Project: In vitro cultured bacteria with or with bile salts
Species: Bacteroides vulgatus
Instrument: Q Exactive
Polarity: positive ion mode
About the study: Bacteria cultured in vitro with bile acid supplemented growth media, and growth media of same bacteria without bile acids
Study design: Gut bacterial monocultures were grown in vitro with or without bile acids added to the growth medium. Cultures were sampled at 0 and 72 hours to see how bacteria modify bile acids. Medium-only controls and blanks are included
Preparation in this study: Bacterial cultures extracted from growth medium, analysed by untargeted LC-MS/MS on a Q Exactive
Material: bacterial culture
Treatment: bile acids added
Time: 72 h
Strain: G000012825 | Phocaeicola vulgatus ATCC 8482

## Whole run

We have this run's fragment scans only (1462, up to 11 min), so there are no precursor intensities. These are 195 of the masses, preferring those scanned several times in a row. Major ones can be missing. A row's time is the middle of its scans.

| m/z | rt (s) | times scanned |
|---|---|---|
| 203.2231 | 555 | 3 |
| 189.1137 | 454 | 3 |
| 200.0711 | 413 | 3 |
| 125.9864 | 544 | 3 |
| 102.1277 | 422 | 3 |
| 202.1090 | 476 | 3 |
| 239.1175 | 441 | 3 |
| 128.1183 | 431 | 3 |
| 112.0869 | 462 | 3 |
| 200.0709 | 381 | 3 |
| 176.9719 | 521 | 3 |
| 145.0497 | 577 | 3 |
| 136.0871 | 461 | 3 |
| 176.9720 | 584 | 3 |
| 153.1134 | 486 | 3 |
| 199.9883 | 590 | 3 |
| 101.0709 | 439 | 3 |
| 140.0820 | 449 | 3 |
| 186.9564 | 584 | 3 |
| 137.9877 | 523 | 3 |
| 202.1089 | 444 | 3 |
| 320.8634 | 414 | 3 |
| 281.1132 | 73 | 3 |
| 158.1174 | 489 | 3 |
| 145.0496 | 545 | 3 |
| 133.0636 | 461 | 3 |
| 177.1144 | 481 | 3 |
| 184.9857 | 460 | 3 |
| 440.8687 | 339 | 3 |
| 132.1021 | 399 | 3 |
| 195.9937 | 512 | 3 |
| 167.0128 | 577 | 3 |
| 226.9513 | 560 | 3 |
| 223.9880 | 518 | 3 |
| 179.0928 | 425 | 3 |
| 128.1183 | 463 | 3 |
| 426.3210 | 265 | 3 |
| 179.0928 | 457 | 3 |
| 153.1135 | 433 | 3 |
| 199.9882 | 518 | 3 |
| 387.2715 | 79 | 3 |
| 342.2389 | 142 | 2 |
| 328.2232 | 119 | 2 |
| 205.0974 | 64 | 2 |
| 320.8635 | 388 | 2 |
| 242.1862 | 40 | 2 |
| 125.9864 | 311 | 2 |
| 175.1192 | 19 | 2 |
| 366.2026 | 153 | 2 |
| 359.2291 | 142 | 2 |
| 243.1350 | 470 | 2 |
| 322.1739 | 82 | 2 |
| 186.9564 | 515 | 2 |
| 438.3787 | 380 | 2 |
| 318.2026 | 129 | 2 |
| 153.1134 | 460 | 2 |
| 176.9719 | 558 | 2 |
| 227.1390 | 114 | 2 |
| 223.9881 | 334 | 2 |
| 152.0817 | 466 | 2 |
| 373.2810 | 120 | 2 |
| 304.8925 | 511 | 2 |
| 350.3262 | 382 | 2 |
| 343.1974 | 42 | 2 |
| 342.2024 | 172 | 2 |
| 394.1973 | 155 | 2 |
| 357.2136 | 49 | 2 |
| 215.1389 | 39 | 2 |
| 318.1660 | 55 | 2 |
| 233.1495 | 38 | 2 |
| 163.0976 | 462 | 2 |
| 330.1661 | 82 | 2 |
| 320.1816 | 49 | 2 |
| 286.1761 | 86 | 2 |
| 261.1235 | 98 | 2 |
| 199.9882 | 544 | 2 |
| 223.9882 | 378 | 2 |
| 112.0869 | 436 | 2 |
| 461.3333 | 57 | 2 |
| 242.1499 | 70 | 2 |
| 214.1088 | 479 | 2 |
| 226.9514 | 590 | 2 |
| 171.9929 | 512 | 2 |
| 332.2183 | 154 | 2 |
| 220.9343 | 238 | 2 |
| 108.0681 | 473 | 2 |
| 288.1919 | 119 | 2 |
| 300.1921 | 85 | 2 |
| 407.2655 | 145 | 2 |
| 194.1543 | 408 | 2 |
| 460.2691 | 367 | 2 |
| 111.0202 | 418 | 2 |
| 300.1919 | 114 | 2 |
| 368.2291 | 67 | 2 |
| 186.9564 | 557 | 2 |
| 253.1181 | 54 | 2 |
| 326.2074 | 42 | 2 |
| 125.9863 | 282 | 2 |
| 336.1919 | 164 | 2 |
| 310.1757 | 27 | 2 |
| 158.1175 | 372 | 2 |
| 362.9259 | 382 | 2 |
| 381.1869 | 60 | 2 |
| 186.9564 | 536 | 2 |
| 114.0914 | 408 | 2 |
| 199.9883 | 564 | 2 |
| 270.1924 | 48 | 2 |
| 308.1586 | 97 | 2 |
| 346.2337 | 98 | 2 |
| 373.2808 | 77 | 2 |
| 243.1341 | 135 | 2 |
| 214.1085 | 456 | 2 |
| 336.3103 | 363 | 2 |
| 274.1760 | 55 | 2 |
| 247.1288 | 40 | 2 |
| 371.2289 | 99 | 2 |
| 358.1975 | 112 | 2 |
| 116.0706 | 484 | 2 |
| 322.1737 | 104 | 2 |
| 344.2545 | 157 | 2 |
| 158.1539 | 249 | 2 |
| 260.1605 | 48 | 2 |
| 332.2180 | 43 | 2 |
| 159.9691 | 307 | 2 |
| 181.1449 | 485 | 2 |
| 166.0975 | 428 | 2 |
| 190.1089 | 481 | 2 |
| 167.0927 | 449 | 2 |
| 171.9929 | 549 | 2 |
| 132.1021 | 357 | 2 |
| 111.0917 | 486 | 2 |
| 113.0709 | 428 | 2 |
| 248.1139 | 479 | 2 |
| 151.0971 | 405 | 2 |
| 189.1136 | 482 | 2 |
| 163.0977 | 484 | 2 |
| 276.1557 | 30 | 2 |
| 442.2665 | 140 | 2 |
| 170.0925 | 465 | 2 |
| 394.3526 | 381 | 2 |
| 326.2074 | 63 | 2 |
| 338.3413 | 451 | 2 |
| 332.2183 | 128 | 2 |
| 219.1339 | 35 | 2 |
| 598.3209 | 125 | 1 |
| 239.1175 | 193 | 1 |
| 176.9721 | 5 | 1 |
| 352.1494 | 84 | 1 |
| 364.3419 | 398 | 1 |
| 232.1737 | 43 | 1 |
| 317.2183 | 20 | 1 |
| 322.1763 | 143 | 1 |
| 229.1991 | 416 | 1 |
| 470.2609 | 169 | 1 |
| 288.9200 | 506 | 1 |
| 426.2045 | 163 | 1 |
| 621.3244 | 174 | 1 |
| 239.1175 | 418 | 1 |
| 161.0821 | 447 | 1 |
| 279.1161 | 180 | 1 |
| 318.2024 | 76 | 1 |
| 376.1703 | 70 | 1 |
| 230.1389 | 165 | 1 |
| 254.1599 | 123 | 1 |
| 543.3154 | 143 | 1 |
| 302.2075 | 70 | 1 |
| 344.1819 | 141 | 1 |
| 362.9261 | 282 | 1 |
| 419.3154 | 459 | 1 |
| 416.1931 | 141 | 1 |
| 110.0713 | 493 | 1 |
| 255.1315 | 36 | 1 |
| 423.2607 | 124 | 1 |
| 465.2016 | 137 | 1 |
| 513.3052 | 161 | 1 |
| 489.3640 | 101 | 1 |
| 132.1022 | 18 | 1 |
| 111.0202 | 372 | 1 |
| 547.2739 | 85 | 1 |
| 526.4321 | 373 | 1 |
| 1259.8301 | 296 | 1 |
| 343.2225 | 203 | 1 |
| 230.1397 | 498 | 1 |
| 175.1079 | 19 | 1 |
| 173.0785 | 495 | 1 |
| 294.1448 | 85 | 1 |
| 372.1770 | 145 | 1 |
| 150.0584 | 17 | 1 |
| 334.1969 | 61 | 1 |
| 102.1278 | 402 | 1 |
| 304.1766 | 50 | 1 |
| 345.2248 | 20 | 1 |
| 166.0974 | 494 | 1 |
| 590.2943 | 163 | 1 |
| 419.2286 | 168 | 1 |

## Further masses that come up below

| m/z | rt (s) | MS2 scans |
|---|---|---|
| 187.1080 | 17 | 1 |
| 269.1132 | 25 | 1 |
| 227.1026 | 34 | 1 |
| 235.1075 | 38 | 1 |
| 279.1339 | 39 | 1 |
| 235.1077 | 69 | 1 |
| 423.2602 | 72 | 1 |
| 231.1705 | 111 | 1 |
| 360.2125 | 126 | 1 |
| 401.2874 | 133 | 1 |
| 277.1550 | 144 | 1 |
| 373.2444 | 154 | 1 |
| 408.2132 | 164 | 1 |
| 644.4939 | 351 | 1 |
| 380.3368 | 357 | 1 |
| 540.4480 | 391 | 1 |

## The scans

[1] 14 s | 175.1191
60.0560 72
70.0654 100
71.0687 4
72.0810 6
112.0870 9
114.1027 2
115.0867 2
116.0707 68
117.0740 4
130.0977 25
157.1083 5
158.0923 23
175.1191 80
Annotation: Neutral formula C6H14N4O2 ([M+H]+); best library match Arginine, SMILES C(=O)(O)C(N)CCCNC(=N)N. Isomers are not excluded.
Annotated peaks:
  70.0654 C4H8N+
  72.0810 C4H10N+
  112.0870 C5H10N3+ (CH5NO2 lost)
  114.1027 C5H12N3+ (CH3NO2 lost)
  115.0867 C5H11N2O+ (CH4N2O lost)
  116.0707 C5H10NO2+ (piece *CCCC(N)C(=O)O)
  130.0977 C5H12N3O+ (CH3NO lost)
  157.1083 C6H13N4O+ (H2O lost)
  158.0923 C6H12N3O2+ (NH3 lost)
  175.1191 C6H15N4O2+ precursor

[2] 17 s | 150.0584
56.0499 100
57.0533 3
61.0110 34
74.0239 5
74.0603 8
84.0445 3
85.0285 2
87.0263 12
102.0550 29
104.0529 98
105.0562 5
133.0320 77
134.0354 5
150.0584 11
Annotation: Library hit: Methionine; C5H11NO2S; [M+H]+; CSCCC(N)C(=O)O. Compound class: Organic acids and derivatives / Carboxylic acids and derivatives.
Annotated peaks:
  56.0499 C3H6N+ (C2H6O2S lost)
  61.0110 C2H5S+ (C3H7NO2 lost)
  74.0239 C2H4NO2+ (C3H8S lost)
  74.0603 C3H8NO+ (C2H4OS lost)
  84.0445 C4H6NO+
  85.0285 C4H5O2+
  87.0263 C4H7S+ (CH5NO2 lost)
  102.0550 C4H8NO2+ (CH4S lost)
  104.0529 C4H10NS+ (CH2O2 lost)
  133.0320 C5H9O2S+ (NH3 lost)
  150.0584 C5H12NO2S+ precursor

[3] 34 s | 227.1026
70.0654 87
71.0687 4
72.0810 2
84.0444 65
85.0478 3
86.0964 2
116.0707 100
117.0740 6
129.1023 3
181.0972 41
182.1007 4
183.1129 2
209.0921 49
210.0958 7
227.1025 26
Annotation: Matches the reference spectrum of PyroGlu-Pro. Formula C10H14N2O4, ion [M+H]+, structure C1CCC(C(=O)O)N1C(=O)C1CCC(=O)N1. No standard was run, so an isomer is possible.
Annotated peaks:
  70.0654 C4H8N+ pyrrolinium (proline/pyrrolidine immonium)
  72.0810 C4H10N+
  84.0444 C4H6NO+ (piece *C1CCC(=O)N1)
  86.0964 C5H12N+
  116.0707 C5H10NO2+
  181.0972 C9H13N2O2+ (CH2O2 lost)
  183.1129 C9H15N2O2+ (CO2 lost)
  209.0921 C10H13N2O3+ (H2O lost)
  227.1025 C10H15N2O4+ precursor

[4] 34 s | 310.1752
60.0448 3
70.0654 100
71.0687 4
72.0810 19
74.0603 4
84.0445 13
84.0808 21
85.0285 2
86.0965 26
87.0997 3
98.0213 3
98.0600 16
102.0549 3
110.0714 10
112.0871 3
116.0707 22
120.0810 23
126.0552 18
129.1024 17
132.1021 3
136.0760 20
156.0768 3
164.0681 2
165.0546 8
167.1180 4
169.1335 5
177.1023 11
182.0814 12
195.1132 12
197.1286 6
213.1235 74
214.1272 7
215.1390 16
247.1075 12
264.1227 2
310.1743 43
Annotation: [M+H]+ of C15H23N3O4; a weak lead is Pro-Pro-Pro, O=C(O)C1CCCN1C(=O)C1CCCN1C(=O)C1CCCN1 or something close to it. Likely class: Polypeptides.
Annotated peaks:
  70.0654 C4H8N+
  72.0810 C4H10N+
  84.0445 C4H6NO+
  84.0808 C5H10N+
  86.0965 C5H12N+
  98.0600 C5H8NO+
  110.0714 C5H8N3+
  116.0707 C5H10NO2+
  120.0810 C8H10N+
  126.0552 C6H8NO2+
  129.1024 C6H13N2O+
  136.0760 C8H10NO+
  165.0546 C9H9O3+
  167.1180 C9H15N2O+
  169.1335 C9H17N2O+
  177.1023 C10H13N2O+
  182.0814 C9H12NO3+
  195.1132 C10H15N2O2+
  197.1286 C10H17N2O2+
  213.1235 C10H17N2O3+ (C5H7NO lost)
  215.1390 C10H19N2O3+ (C5H5NO lost)
  247.1075 C13H15N2O3+
  310.1743 C15H24N3O4+ precursor

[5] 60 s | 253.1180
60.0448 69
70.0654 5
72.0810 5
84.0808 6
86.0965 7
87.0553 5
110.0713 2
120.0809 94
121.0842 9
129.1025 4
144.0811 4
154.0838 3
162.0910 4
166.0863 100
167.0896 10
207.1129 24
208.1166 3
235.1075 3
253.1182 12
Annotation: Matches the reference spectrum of Ser-phe. Formula C12H16N2O4, ion [M+H]+, structure NC(CO)C(=O)NC(Cc1ccccc1)C(=O)O. (Organic acids and derivatives / Carboxylic acids and derivatives).
Annotated peaks:
  60.0448 C2H6NO+
  70.0654 C4H8N+
  72.0810 C4H10N+
  84.0808 C5H10N+
  86.0965 C5H12N+
  87.0553 C3H7N2O+
  120.0809 C8H10N+ phenylalanine immonium
  129.1025 C6H13N2O+
  144.0811 C10H10N+
  162.0910 C10H12NO+ (C2H5NO3 lost)
  166.0863 C9H12NO2+ (piece *NC(Cc1ccccc1)C(=O)O)
  207.1129 C11H15N2O2+ (CH2O2 lost)
  235.1075 C12H15N2O3+ (H2O lost)
  253.1182 C12H17N2O4+ precursor

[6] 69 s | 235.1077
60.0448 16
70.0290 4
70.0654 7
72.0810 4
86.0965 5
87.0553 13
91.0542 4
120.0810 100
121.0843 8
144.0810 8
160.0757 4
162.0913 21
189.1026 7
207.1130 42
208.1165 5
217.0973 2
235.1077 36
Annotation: [M+H]+ of C12H14N2O3; a weak lead is CYCLO(-PHE-SER), O=C1NC(Cc2ccccc2)C(=O)NC1CO or something close to it. Likely class: Carboxylic acids and derivatives.
Annotated peaks:
  60.0448 C2H6NO+
  70.0654 C4H8N+
  87.0553 C3H7N2O+
  120.0810 C8H10N+
  144.0810 C10H10N+ (C2H5NO3 lost)
  160.0757 C10H10NO+ (C2H5NO2 lost)
  162.0913 C10H12NO+ (C2H3NO2 lost)
  189.1026 C11H13N2O+ (CH2O2 lost)
  207.1130 C11H15N2O2+ (CO lost)
  235.1077 C12H15N2O3+ precursor

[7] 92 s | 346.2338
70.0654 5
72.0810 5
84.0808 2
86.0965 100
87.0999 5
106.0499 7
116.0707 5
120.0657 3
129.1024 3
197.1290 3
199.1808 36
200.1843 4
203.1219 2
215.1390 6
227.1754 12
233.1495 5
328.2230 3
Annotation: [M+H]+ of C16H31N3O5; a weak lead is Leu-Leu-Thr, CC(C)CC(N)C(=O)NC(CC(C)C)C(=O)NC(C(=O)O)C(C)O or something close to it. Likely class: Polypeptides.
Annotated peaks:
  70.0654 C4H8N+
  72.0810 C4H10N+
  86.0965 C5H12N+
  106.0499 C3H8NO3+
  116.0707 C5H10NO2+
  199.1808 C11H23N2O+
  215.1390 C10H19N2O3+
  227.1754 C12H23N2O2+
  233.1495 C10H21N2O4+

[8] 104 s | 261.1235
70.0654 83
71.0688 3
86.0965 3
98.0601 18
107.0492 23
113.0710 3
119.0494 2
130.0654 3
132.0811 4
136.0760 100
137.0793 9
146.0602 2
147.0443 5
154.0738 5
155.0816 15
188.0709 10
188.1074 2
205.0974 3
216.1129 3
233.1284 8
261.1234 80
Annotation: C14H16N2O3, seen as [M+H]+. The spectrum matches cyclo(tyrosyl-prolyl), O=C1NC(Cc2ccc(O)cc2)C(=O)N2CCCC12 (MSI level 2). (Organic acids and derivatives / Carboxylic acids and derivatives).
Annotated peaks:
  70.0654 C4H8N+ pyrrolinium (proline/pyrrolidine immonium)
  98.0601 C5H8NO+
  107.0492 C7H7O+ hydroxybenzyl
  113.0710 C5H9N2O+
  119.0494 C8H7O+
  136.0760 C8H10NO+ tyrosine immonium
  147.0443 C9H7O2+
  155.0816 C7H11N2O2+ (piece *C1NC(=O)C2CCCN2C1=O)
  188.1074 C12H14NO+ (C2H3NO2 lost)
  233.1284 C13H17N2O2+ (CO lost)
  261.1234 C14H17N2O3+ precursor

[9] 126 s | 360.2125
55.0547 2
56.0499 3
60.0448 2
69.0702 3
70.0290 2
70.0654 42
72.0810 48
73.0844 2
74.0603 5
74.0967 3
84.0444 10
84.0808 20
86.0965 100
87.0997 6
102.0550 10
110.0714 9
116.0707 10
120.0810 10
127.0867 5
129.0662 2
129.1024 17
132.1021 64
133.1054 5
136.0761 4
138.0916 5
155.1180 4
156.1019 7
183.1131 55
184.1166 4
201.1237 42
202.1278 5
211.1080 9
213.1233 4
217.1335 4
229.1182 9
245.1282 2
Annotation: [M+H]+ of C16H29N3O6; a weak lead is Glu-Val-Ile, CCC(C)C(NC(=O)C(NC(=O)C(N)CCC(=O)O)C(C)C)C(=O)O or something close to it.
Annotated peaks:
  70.0654 C4H8N+
  72.0810 C4H10N+
  74.0603 C3H8NO+
  84.0444 C4H6NO+
  84.0808 C5H10N+
  86.0965 C5H12N+
  102.0550 C4H8NO2+
  110.0714 C5H8N3+
  116.0707 C5H10NO2+
  120.0810 C8H10N+
  127.0867 C6H11N2O+
  129.1024 C6H13N2O+
  132.1021 C6H14NO2+
  138.0916 C8H12NO+
  155.1180 C8H15N2O+
  156.1019 C8H14NO2+
  183.1131 C9H15N2O2+
  201.1237 C9H17N2O3+
  211.1080 C10H15N2O3+
  229.1182 C10H17N2O4+
Possible structures for C16H29N3O6 [M+H]+ (probability):
  Glu-Val-Ile, CCC(C)C(NC(=O)C(NC(=O)C(N)CCC(=O)O)C(C)C)C(=O)O (0.25)
  Glu-Val-Leu, CC(C)CC(NC(=O)C(NC(=O)C(N)CCC(=O)O)C(C)C)C(=O)O (0.13)
  not listed (0.62)

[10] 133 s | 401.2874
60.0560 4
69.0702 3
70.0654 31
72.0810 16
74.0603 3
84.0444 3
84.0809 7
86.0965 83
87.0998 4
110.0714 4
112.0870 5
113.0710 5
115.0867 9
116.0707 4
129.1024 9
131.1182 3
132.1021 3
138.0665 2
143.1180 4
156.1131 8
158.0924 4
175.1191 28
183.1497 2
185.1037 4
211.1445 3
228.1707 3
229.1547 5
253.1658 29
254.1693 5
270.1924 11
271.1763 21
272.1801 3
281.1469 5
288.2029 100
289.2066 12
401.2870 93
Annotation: [M+H]+ of C18H36N6O4; a weak lead is Ile-Arg-Leu, CCC(C)C(N)C(=O)NC(CCCN=C(N)N)C(=O)NC(CC(C)C)C(=O)O or something close to it. Likely class: Polypeptides.
Annotated peaks:
  70.0654 C4H8N+
  72.0810 C4H10N+
  84.0809 C5H10N+
  86.0965 C5H12N+
  112.0870 C5H10N3+
  113.0710 C5H9N2O+
  115.0867 C5H11N2O+
  129.1024 C6H13N2O+
  143.1180 C7H15N2O+
  156.1131 C7H14N3O+
  175.1191 C6H15N4O2+
  185.1037 C7H13N4O2+
  229.1547 C11H21N2O3+
  253.1658 C12H21N4O2+
  270.1924 C12H24N5O2+
  271.1763 C12H23N4O3+
  288.2029 C12H26N5O3+
  401.2870 C18H37N6O4+ precursor

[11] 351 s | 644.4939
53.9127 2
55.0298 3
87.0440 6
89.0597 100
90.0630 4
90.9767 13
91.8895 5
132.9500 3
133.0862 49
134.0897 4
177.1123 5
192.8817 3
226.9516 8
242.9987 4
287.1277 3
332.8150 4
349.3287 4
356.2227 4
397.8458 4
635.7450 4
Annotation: [M+NH4]+ of C32H66O11; a weak lead is CCCCCCCCCCCCOCCOCCOCCOCCOCCOCCOCCOCCOCCOCCO or something close to it. Likely class: Organooxygen compounds.
Annotated peaks:
  87.0440 C4H7O2+
  89.0597 C4H9O2+
  133.0862 C6H13O3+
  177.1123 C8H17O4+

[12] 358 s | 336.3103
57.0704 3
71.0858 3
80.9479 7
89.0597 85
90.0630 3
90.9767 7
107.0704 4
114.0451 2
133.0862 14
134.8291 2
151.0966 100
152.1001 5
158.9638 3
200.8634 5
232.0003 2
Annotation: Likely Triethylene Glycol Monododecyl Ether, CCCCCCCCCCCCOCCOCCOCCO or a close isomer (C18H38O4, [M+NH4]+). Likely class: Organooxygen compounds.
Annotated peaks:
  151.0966 C6H15O4+

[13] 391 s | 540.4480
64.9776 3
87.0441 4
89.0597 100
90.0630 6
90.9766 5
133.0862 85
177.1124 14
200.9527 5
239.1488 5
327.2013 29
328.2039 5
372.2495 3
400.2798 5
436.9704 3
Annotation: [M+NH4]+ of C28H58O8; a weak lead is CCCCCCCCCCCCCCOCCOCCOCCOCCOCCOCCOCCO or something close to it. Likely class: Organooxygen compounds.
Annotated peaks:
  87.0441 C4H7O2+
  239.1488 C10H23O6+
  327.2013 C14H31O8+

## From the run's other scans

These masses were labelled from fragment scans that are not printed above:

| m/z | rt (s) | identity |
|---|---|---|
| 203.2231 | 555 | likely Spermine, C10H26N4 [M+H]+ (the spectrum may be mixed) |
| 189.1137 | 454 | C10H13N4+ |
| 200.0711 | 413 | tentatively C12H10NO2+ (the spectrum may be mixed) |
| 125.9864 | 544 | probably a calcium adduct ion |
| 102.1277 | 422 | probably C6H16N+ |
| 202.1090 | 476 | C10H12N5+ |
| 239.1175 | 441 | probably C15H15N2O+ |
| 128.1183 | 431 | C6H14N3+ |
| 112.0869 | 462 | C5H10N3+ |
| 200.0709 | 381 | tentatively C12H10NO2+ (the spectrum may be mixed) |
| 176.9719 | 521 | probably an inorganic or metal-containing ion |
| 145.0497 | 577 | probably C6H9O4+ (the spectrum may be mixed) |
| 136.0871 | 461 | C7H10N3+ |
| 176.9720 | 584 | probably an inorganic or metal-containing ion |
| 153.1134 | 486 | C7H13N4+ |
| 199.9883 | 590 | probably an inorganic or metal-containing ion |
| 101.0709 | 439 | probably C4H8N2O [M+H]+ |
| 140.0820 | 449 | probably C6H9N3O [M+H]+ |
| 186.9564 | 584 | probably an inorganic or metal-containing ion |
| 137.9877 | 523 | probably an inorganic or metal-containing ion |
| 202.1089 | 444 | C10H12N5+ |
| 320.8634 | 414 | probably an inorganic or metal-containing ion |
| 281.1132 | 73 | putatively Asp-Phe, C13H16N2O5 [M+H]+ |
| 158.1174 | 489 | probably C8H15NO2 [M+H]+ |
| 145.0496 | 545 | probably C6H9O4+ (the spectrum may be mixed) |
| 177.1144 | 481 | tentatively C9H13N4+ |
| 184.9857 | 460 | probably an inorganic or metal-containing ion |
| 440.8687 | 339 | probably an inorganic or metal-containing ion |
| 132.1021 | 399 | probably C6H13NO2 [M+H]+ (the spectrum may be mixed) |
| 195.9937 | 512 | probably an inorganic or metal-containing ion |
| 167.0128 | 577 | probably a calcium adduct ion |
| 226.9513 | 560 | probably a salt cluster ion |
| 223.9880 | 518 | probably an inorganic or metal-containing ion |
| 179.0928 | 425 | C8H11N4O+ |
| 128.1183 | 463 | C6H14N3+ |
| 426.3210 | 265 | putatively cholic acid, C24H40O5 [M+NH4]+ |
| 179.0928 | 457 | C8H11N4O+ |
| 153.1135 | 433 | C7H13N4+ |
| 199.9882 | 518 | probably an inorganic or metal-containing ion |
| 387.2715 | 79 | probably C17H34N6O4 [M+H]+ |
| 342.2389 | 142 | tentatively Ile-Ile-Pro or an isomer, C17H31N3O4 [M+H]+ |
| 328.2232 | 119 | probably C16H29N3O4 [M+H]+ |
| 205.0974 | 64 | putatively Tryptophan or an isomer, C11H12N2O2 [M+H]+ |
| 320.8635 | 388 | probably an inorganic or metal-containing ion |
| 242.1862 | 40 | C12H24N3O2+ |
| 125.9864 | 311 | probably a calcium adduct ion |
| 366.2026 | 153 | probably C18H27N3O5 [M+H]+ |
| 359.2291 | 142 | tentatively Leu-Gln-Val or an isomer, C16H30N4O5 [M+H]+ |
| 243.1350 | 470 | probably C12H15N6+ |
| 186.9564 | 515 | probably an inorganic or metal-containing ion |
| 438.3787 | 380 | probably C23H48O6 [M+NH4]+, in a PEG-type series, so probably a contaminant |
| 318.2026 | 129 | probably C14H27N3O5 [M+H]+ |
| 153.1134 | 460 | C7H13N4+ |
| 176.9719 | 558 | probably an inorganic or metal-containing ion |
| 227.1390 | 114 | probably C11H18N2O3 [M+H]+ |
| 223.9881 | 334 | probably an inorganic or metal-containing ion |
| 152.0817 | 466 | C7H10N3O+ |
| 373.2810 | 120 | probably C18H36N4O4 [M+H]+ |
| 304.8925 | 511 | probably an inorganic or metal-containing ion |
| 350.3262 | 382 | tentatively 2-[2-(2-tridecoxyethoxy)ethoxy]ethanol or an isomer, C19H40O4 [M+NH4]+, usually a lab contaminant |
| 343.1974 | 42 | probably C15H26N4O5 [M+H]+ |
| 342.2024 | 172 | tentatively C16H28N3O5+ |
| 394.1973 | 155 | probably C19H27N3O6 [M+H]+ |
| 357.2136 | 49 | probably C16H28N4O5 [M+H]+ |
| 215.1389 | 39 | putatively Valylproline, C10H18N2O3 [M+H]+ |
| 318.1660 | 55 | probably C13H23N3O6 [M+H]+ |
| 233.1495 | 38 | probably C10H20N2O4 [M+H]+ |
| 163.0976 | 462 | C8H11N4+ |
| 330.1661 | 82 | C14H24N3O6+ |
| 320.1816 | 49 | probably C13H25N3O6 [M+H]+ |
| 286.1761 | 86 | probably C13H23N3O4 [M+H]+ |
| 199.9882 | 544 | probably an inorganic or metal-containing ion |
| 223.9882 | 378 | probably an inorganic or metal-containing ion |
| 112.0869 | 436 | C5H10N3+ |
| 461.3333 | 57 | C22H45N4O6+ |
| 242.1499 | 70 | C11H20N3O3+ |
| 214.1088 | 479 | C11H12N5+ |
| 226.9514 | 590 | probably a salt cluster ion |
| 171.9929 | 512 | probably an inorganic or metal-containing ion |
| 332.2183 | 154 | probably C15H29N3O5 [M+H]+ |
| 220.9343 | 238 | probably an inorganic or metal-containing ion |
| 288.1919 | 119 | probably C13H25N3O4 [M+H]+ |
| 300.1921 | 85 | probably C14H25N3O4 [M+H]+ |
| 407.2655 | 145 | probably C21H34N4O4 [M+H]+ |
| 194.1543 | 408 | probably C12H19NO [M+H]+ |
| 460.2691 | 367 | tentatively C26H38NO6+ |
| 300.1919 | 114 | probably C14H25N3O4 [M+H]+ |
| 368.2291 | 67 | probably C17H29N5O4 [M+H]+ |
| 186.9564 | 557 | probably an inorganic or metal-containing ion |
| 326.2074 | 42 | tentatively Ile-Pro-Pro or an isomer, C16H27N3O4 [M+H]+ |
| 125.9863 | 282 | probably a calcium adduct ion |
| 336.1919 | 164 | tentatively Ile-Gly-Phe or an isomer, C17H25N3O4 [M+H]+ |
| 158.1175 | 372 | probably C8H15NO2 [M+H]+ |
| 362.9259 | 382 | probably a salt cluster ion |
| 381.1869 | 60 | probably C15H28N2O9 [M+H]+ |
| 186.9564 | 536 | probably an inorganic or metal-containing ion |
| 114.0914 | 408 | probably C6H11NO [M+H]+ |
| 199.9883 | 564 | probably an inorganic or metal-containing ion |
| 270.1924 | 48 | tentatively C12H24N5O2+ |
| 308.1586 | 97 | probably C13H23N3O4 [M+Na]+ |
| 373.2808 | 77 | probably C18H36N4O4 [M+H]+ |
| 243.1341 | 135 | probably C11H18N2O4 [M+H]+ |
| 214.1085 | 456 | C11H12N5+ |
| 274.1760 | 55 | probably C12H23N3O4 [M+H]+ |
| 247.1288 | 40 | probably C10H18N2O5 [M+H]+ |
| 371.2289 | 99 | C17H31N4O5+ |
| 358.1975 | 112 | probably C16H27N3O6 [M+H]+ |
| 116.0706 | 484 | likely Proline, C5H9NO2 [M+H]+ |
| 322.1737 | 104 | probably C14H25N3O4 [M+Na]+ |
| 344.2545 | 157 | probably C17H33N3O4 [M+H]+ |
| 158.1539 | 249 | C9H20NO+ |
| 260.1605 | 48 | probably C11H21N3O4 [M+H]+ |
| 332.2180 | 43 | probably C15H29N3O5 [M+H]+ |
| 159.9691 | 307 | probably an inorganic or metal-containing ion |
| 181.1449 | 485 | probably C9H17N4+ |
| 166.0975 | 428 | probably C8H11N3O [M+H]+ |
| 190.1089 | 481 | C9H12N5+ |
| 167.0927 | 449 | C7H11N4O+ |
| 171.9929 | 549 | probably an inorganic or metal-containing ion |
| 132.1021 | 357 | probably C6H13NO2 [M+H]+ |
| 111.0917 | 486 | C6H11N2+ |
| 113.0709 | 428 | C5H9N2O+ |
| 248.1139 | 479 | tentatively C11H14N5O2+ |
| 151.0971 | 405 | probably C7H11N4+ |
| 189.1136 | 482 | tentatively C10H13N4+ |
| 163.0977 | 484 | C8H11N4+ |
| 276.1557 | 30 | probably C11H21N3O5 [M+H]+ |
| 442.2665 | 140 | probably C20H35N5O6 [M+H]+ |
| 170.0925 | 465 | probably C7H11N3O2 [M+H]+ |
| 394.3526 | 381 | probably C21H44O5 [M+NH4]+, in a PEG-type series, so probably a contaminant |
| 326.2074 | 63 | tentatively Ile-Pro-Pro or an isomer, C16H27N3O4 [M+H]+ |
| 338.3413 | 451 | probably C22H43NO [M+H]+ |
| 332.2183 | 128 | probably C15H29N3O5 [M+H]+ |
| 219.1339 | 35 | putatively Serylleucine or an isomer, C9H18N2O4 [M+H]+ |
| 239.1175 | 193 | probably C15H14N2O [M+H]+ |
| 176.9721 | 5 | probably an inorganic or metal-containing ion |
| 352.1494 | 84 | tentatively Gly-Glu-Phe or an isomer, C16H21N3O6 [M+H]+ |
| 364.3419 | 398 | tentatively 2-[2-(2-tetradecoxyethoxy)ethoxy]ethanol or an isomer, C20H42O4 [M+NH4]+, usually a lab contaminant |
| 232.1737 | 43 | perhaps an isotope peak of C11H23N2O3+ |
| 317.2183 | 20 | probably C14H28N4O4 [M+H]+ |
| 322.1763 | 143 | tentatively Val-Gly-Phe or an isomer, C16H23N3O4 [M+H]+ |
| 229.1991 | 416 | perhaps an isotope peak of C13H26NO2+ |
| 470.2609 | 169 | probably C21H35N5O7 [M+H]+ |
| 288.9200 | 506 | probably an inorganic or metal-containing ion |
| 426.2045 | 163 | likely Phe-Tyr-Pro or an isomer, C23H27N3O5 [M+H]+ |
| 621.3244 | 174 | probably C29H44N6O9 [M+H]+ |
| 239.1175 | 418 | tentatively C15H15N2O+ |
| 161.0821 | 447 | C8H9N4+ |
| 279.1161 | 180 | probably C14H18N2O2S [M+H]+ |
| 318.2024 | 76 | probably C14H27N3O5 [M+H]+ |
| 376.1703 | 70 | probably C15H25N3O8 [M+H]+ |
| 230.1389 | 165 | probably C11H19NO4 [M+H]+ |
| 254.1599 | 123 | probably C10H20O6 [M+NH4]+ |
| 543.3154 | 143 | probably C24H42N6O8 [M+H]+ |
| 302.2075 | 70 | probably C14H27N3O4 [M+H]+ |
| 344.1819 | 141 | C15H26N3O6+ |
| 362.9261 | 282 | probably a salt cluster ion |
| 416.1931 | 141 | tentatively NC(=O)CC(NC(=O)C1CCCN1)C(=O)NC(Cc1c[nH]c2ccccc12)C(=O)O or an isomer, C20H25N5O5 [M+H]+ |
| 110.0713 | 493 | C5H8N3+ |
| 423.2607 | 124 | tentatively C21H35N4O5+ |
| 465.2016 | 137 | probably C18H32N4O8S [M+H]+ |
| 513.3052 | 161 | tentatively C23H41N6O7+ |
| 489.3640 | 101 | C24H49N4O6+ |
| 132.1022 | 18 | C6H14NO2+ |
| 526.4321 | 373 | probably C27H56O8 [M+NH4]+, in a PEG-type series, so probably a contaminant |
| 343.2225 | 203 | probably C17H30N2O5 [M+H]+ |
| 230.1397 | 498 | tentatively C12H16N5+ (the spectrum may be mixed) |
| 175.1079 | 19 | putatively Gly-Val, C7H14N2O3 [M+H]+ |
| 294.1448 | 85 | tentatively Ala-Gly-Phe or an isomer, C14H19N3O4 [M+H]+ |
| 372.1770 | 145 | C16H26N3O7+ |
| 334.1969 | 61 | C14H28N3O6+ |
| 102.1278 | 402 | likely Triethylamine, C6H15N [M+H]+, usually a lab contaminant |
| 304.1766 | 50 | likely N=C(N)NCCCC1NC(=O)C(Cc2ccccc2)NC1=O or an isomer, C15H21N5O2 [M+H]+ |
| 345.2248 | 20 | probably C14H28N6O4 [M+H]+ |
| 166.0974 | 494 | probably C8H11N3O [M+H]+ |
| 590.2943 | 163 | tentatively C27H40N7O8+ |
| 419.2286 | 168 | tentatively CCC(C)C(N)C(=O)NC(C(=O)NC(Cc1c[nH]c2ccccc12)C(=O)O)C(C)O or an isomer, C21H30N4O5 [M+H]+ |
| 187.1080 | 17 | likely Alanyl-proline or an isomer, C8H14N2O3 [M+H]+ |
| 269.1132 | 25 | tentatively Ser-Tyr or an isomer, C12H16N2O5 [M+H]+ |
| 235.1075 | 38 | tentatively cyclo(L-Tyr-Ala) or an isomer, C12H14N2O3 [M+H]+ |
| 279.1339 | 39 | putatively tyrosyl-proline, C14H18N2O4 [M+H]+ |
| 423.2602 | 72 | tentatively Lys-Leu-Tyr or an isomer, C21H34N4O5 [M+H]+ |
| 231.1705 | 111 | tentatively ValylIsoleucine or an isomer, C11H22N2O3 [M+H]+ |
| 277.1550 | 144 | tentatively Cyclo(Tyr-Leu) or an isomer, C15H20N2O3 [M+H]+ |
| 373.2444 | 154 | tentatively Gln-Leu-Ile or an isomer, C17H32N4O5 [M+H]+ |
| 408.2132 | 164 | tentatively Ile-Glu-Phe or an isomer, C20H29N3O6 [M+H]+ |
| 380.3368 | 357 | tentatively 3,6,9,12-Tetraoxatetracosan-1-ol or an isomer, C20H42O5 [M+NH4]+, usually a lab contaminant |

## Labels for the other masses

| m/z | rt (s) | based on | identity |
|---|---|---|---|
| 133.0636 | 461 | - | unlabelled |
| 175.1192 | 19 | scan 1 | putatively Arginine, C6H14N4O2 [M+H]+ |
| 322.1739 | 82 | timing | probably [M+Na]+ of the molecule that gives 300.1921 (C14H25N3O4) |
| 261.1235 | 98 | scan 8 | putatively cyclo(tyrosyl-prolyl), C14H16N2O3 [M+H]+ |
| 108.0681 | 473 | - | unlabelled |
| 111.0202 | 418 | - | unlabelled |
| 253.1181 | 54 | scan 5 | putatively Ser-phe, C12H16N2O4 [M+H]+ |
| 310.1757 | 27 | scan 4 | tentatively Pro-Pro-Pro or an isomer, C15H23N3O4 [M+H]+ |
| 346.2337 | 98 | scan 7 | tentatively Leu-Leu-Thr or an isomer, C16H31N3O5 [M+H]+ |
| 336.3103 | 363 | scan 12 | likely Triethylene Glycol Monododecyl Ether or an isomer, C18H38O4 [M+NH4]+, usually a lab contaminant |
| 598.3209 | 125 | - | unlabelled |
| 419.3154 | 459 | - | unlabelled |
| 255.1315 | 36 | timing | probably [M+Na]+ of the molecule that gives 233.1495 (C10H20N2O4) |
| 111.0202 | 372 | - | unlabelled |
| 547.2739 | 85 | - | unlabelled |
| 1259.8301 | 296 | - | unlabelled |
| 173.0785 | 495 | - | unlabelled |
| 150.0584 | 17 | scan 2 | putatively Methionine, C5H11NO2S [M+H]+ |
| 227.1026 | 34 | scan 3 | putatively PyroGlu-Pro, C10H14N2O4 [M+H]+ |
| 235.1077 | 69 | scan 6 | tentatively CYCLO(-PHE-SER) or an isomer, C12H14N2O3 [M+H]+ |
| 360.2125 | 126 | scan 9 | tentatively Glu-Val-Ile or an isomer, C16H29N3O6 [M+H]+ |
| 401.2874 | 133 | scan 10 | tentatively Ile-Arg-Leu or an isomer, C18H36N6O4 [M+H]+ |
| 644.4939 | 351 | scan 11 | tentatively CCCCCCCCCCCCOCCOCCOCCOCCOCCOCCOCCOCCOCCOCCO or an isomer, C32H66O11 [M+NH4]+, usually a lab contaminant |
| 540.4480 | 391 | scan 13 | tentatively CCCCCCCCCCCCCCOCCOCCOCCOCCOCCOCCOCCO or an isomer, C28H58O8 [M+NH4]+, usually a lab contaminant |

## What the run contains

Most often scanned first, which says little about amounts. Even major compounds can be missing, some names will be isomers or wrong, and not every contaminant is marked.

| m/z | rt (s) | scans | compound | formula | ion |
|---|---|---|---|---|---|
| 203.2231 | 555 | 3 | likely Spermine (the spectrum may be mixed) | C10H26N4 | [M+H]+ |
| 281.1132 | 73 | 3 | putatively Asp-Phe | C13H16N2O5 | [M+H]+ |
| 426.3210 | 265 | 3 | putatively cholic acid | C24H40O5 | [M+NH4]+ |
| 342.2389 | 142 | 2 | tentatively Ile-Ile-Pro or an isomer | C17H31N3O4 | [M+H]+ |
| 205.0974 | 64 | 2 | putatively Tryptophan or an isomer | C11H12N2O2 | [M+H]+ |
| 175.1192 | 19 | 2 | putatively Arginine | C6H14N4O2 | [M+H]+ |
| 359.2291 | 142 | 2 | tentatively Leu-Gln-Val or an isomer | C16H30N4O5 | [M+H]+ |
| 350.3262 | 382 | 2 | tentatively 2-[2-(2-tridecoxyethoxy)ethoxy]ethanol or an isomer, usually a lab contaminant | C19H40O4 | [M+NH4]+ |
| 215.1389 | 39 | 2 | putatively Valylproline | C10H18N2O3 | [M+H]+ |
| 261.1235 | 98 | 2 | putatively cyclo(tyrosyl-prolyl) | C14H16N2O3 | [M+H]+ |
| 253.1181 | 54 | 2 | putatively Ser-phe | C12H16N2O4 | [M+H]+ |
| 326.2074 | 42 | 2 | tentatively Ile-Pro-Pro or an isomer | C16H27N3O4 | [M+H]+ |
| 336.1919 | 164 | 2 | tentatively Ile-Gly-Phe or an isomer | C17H25N3O4 | [M+H]+ |
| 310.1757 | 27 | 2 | tentatively Pro-Pro-Pro or an isomer | C15H23N3O4 | [M+H]+ |
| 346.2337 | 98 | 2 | tentatively Leu-Leu-Thr or an isomer | C16H31N3O5 | [M+H]+ |
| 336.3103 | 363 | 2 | likely Triethylene Glycol Monododecyl Ether or an isomer, usually a lab contaminant | C18H38O4 | [M+NH4]+ |
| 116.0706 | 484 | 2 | likely Proline | C5H9NO2 | [M+H]+ |
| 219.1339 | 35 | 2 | putatively Serylleucine or an isomer | C9H18N2O4 | [M+H]+ |
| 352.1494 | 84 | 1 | tentatively Gly-Glu-Phe or an isomer | C16H21N3O6 | [M+H]+ |
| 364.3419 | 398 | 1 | tentatively 2-[2-(2-tetradecoxyethoxy)ethoxy]ethanol or an isomer, usually a lab contaminant | C20H42O4 | [M+NH4]+ |
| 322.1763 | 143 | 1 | tentatively Val-Gly-Phe or an isomer | C16H23N3O4 | [M+H]+ |
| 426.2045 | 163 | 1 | likely Phe-Tyr-Pro or an isomer | C23H27N3O5 | [M+H]+ |
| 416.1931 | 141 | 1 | tentatively NC(=O)CC(NC(=O)C1CCCN1)C(=O)NC(Cc1c[nH]c2ccccc12)C(=O)O or an isomer | C20H25N5O5 | [M+H]+ |
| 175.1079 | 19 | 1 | putatively Gly-Val | C7H14N2O3 | [M+H]+ |
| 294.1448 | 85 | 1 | tentatively Ala-Gly-Phe or an isomer | C14H19N3O4 | [M+H]+ |
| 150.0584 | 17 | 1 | putatively Methionine | C5H11NO2S | [M+H]+ |
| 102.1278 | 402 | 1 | likely Triethylamine, usually a lab contaminant | C6H15N | [M+H]+ |
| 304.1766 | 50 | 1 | likely N=C(N)NCCCC1NC(=O)C(Cc2ccccc2)NC1=O or an isomer | C15H21N5O2 | [M+H]+ |
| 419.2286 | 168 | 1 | tentatively CCC(C)C(N)C(=O)NC(C(=O)NC(Cc1c[nH]c2ccccc12)C(=O)O)C(C)O or an isomer | C21H30N4O5 | [M+H]+ |
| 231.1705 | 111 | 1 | tentatively ValylIsoleucine or an isomer | C11H22N2O3 | [M+H]+ |
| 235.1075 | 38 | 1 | tentatively cyclo(L-Tyr-Ala) or an isomer | C12H14N2O3 | [M+H]+ |
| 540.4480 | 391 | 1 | tentatively CCCCCCCCCCCCCCOCCOCCOCCOCCOCCOCCOCCO or an isomer, usually a lab contaminant | C28H58O8 | [M+NH4]+ |
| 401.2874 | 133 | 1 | tentatively Ile-Arg-Leu or an isomer | C18H36N6O4 | [M+H]+ |
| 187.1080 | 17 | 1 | likely Alanyl-proline or an isomer | C8H14N2O3 | [M+H]+ |
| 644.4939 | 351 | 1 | tentatively CCCCCCCCCCCCOCCOCCOCCOCCOCCOCCOCCOCCOCCOCCO or an isomer, usually a lab contaminant | C32H66O11 | [M+NH4]+ |
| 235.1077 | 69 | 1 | tentatively CYCLO(-PHE-SER) or an isomer | C12H14N2O3 | [M+H]+ |
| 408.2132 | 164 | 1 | tentatively Ile-Glu-Phe or an isomer | C20H29N3O6 | [M+H]+ |
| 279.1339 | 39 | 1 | putatively tyrosyl-proline | C14H18N2O4 | [M+H]+ |
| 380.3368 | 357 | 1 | tentatively 3,6,9,12-Tetraoxatetracosan-1-ol or an isomer, usually a lab contaminant | C20H42O5 | [M+NH4]+ |
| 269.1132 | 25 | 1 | tentatively Ser-Tyr or an isomer | C12H16N2O5 | [M+H]+ |
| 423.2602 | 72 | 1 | tentatively Lys-Leu-Tyr or an isomer | C21H34N4O5 | [M+H]+ |
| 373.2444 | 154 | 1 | tentatively Gln-Leu-Ile or an isomer | C17H32N4O5 | [M+H]+ |
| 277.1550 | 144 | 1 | tentatively Cyclo(Tyr-Leu) or an isomer | C15H20N2O3 | [M+H]+ |
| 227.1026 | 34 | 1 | putatively PyroGlu-Pro | C10H14N2O4 | [M+H]+ |
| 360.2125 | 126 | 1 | tentatively Glu-Val-Ile or an isomer | C16H29N3O6 | [M+H]+ |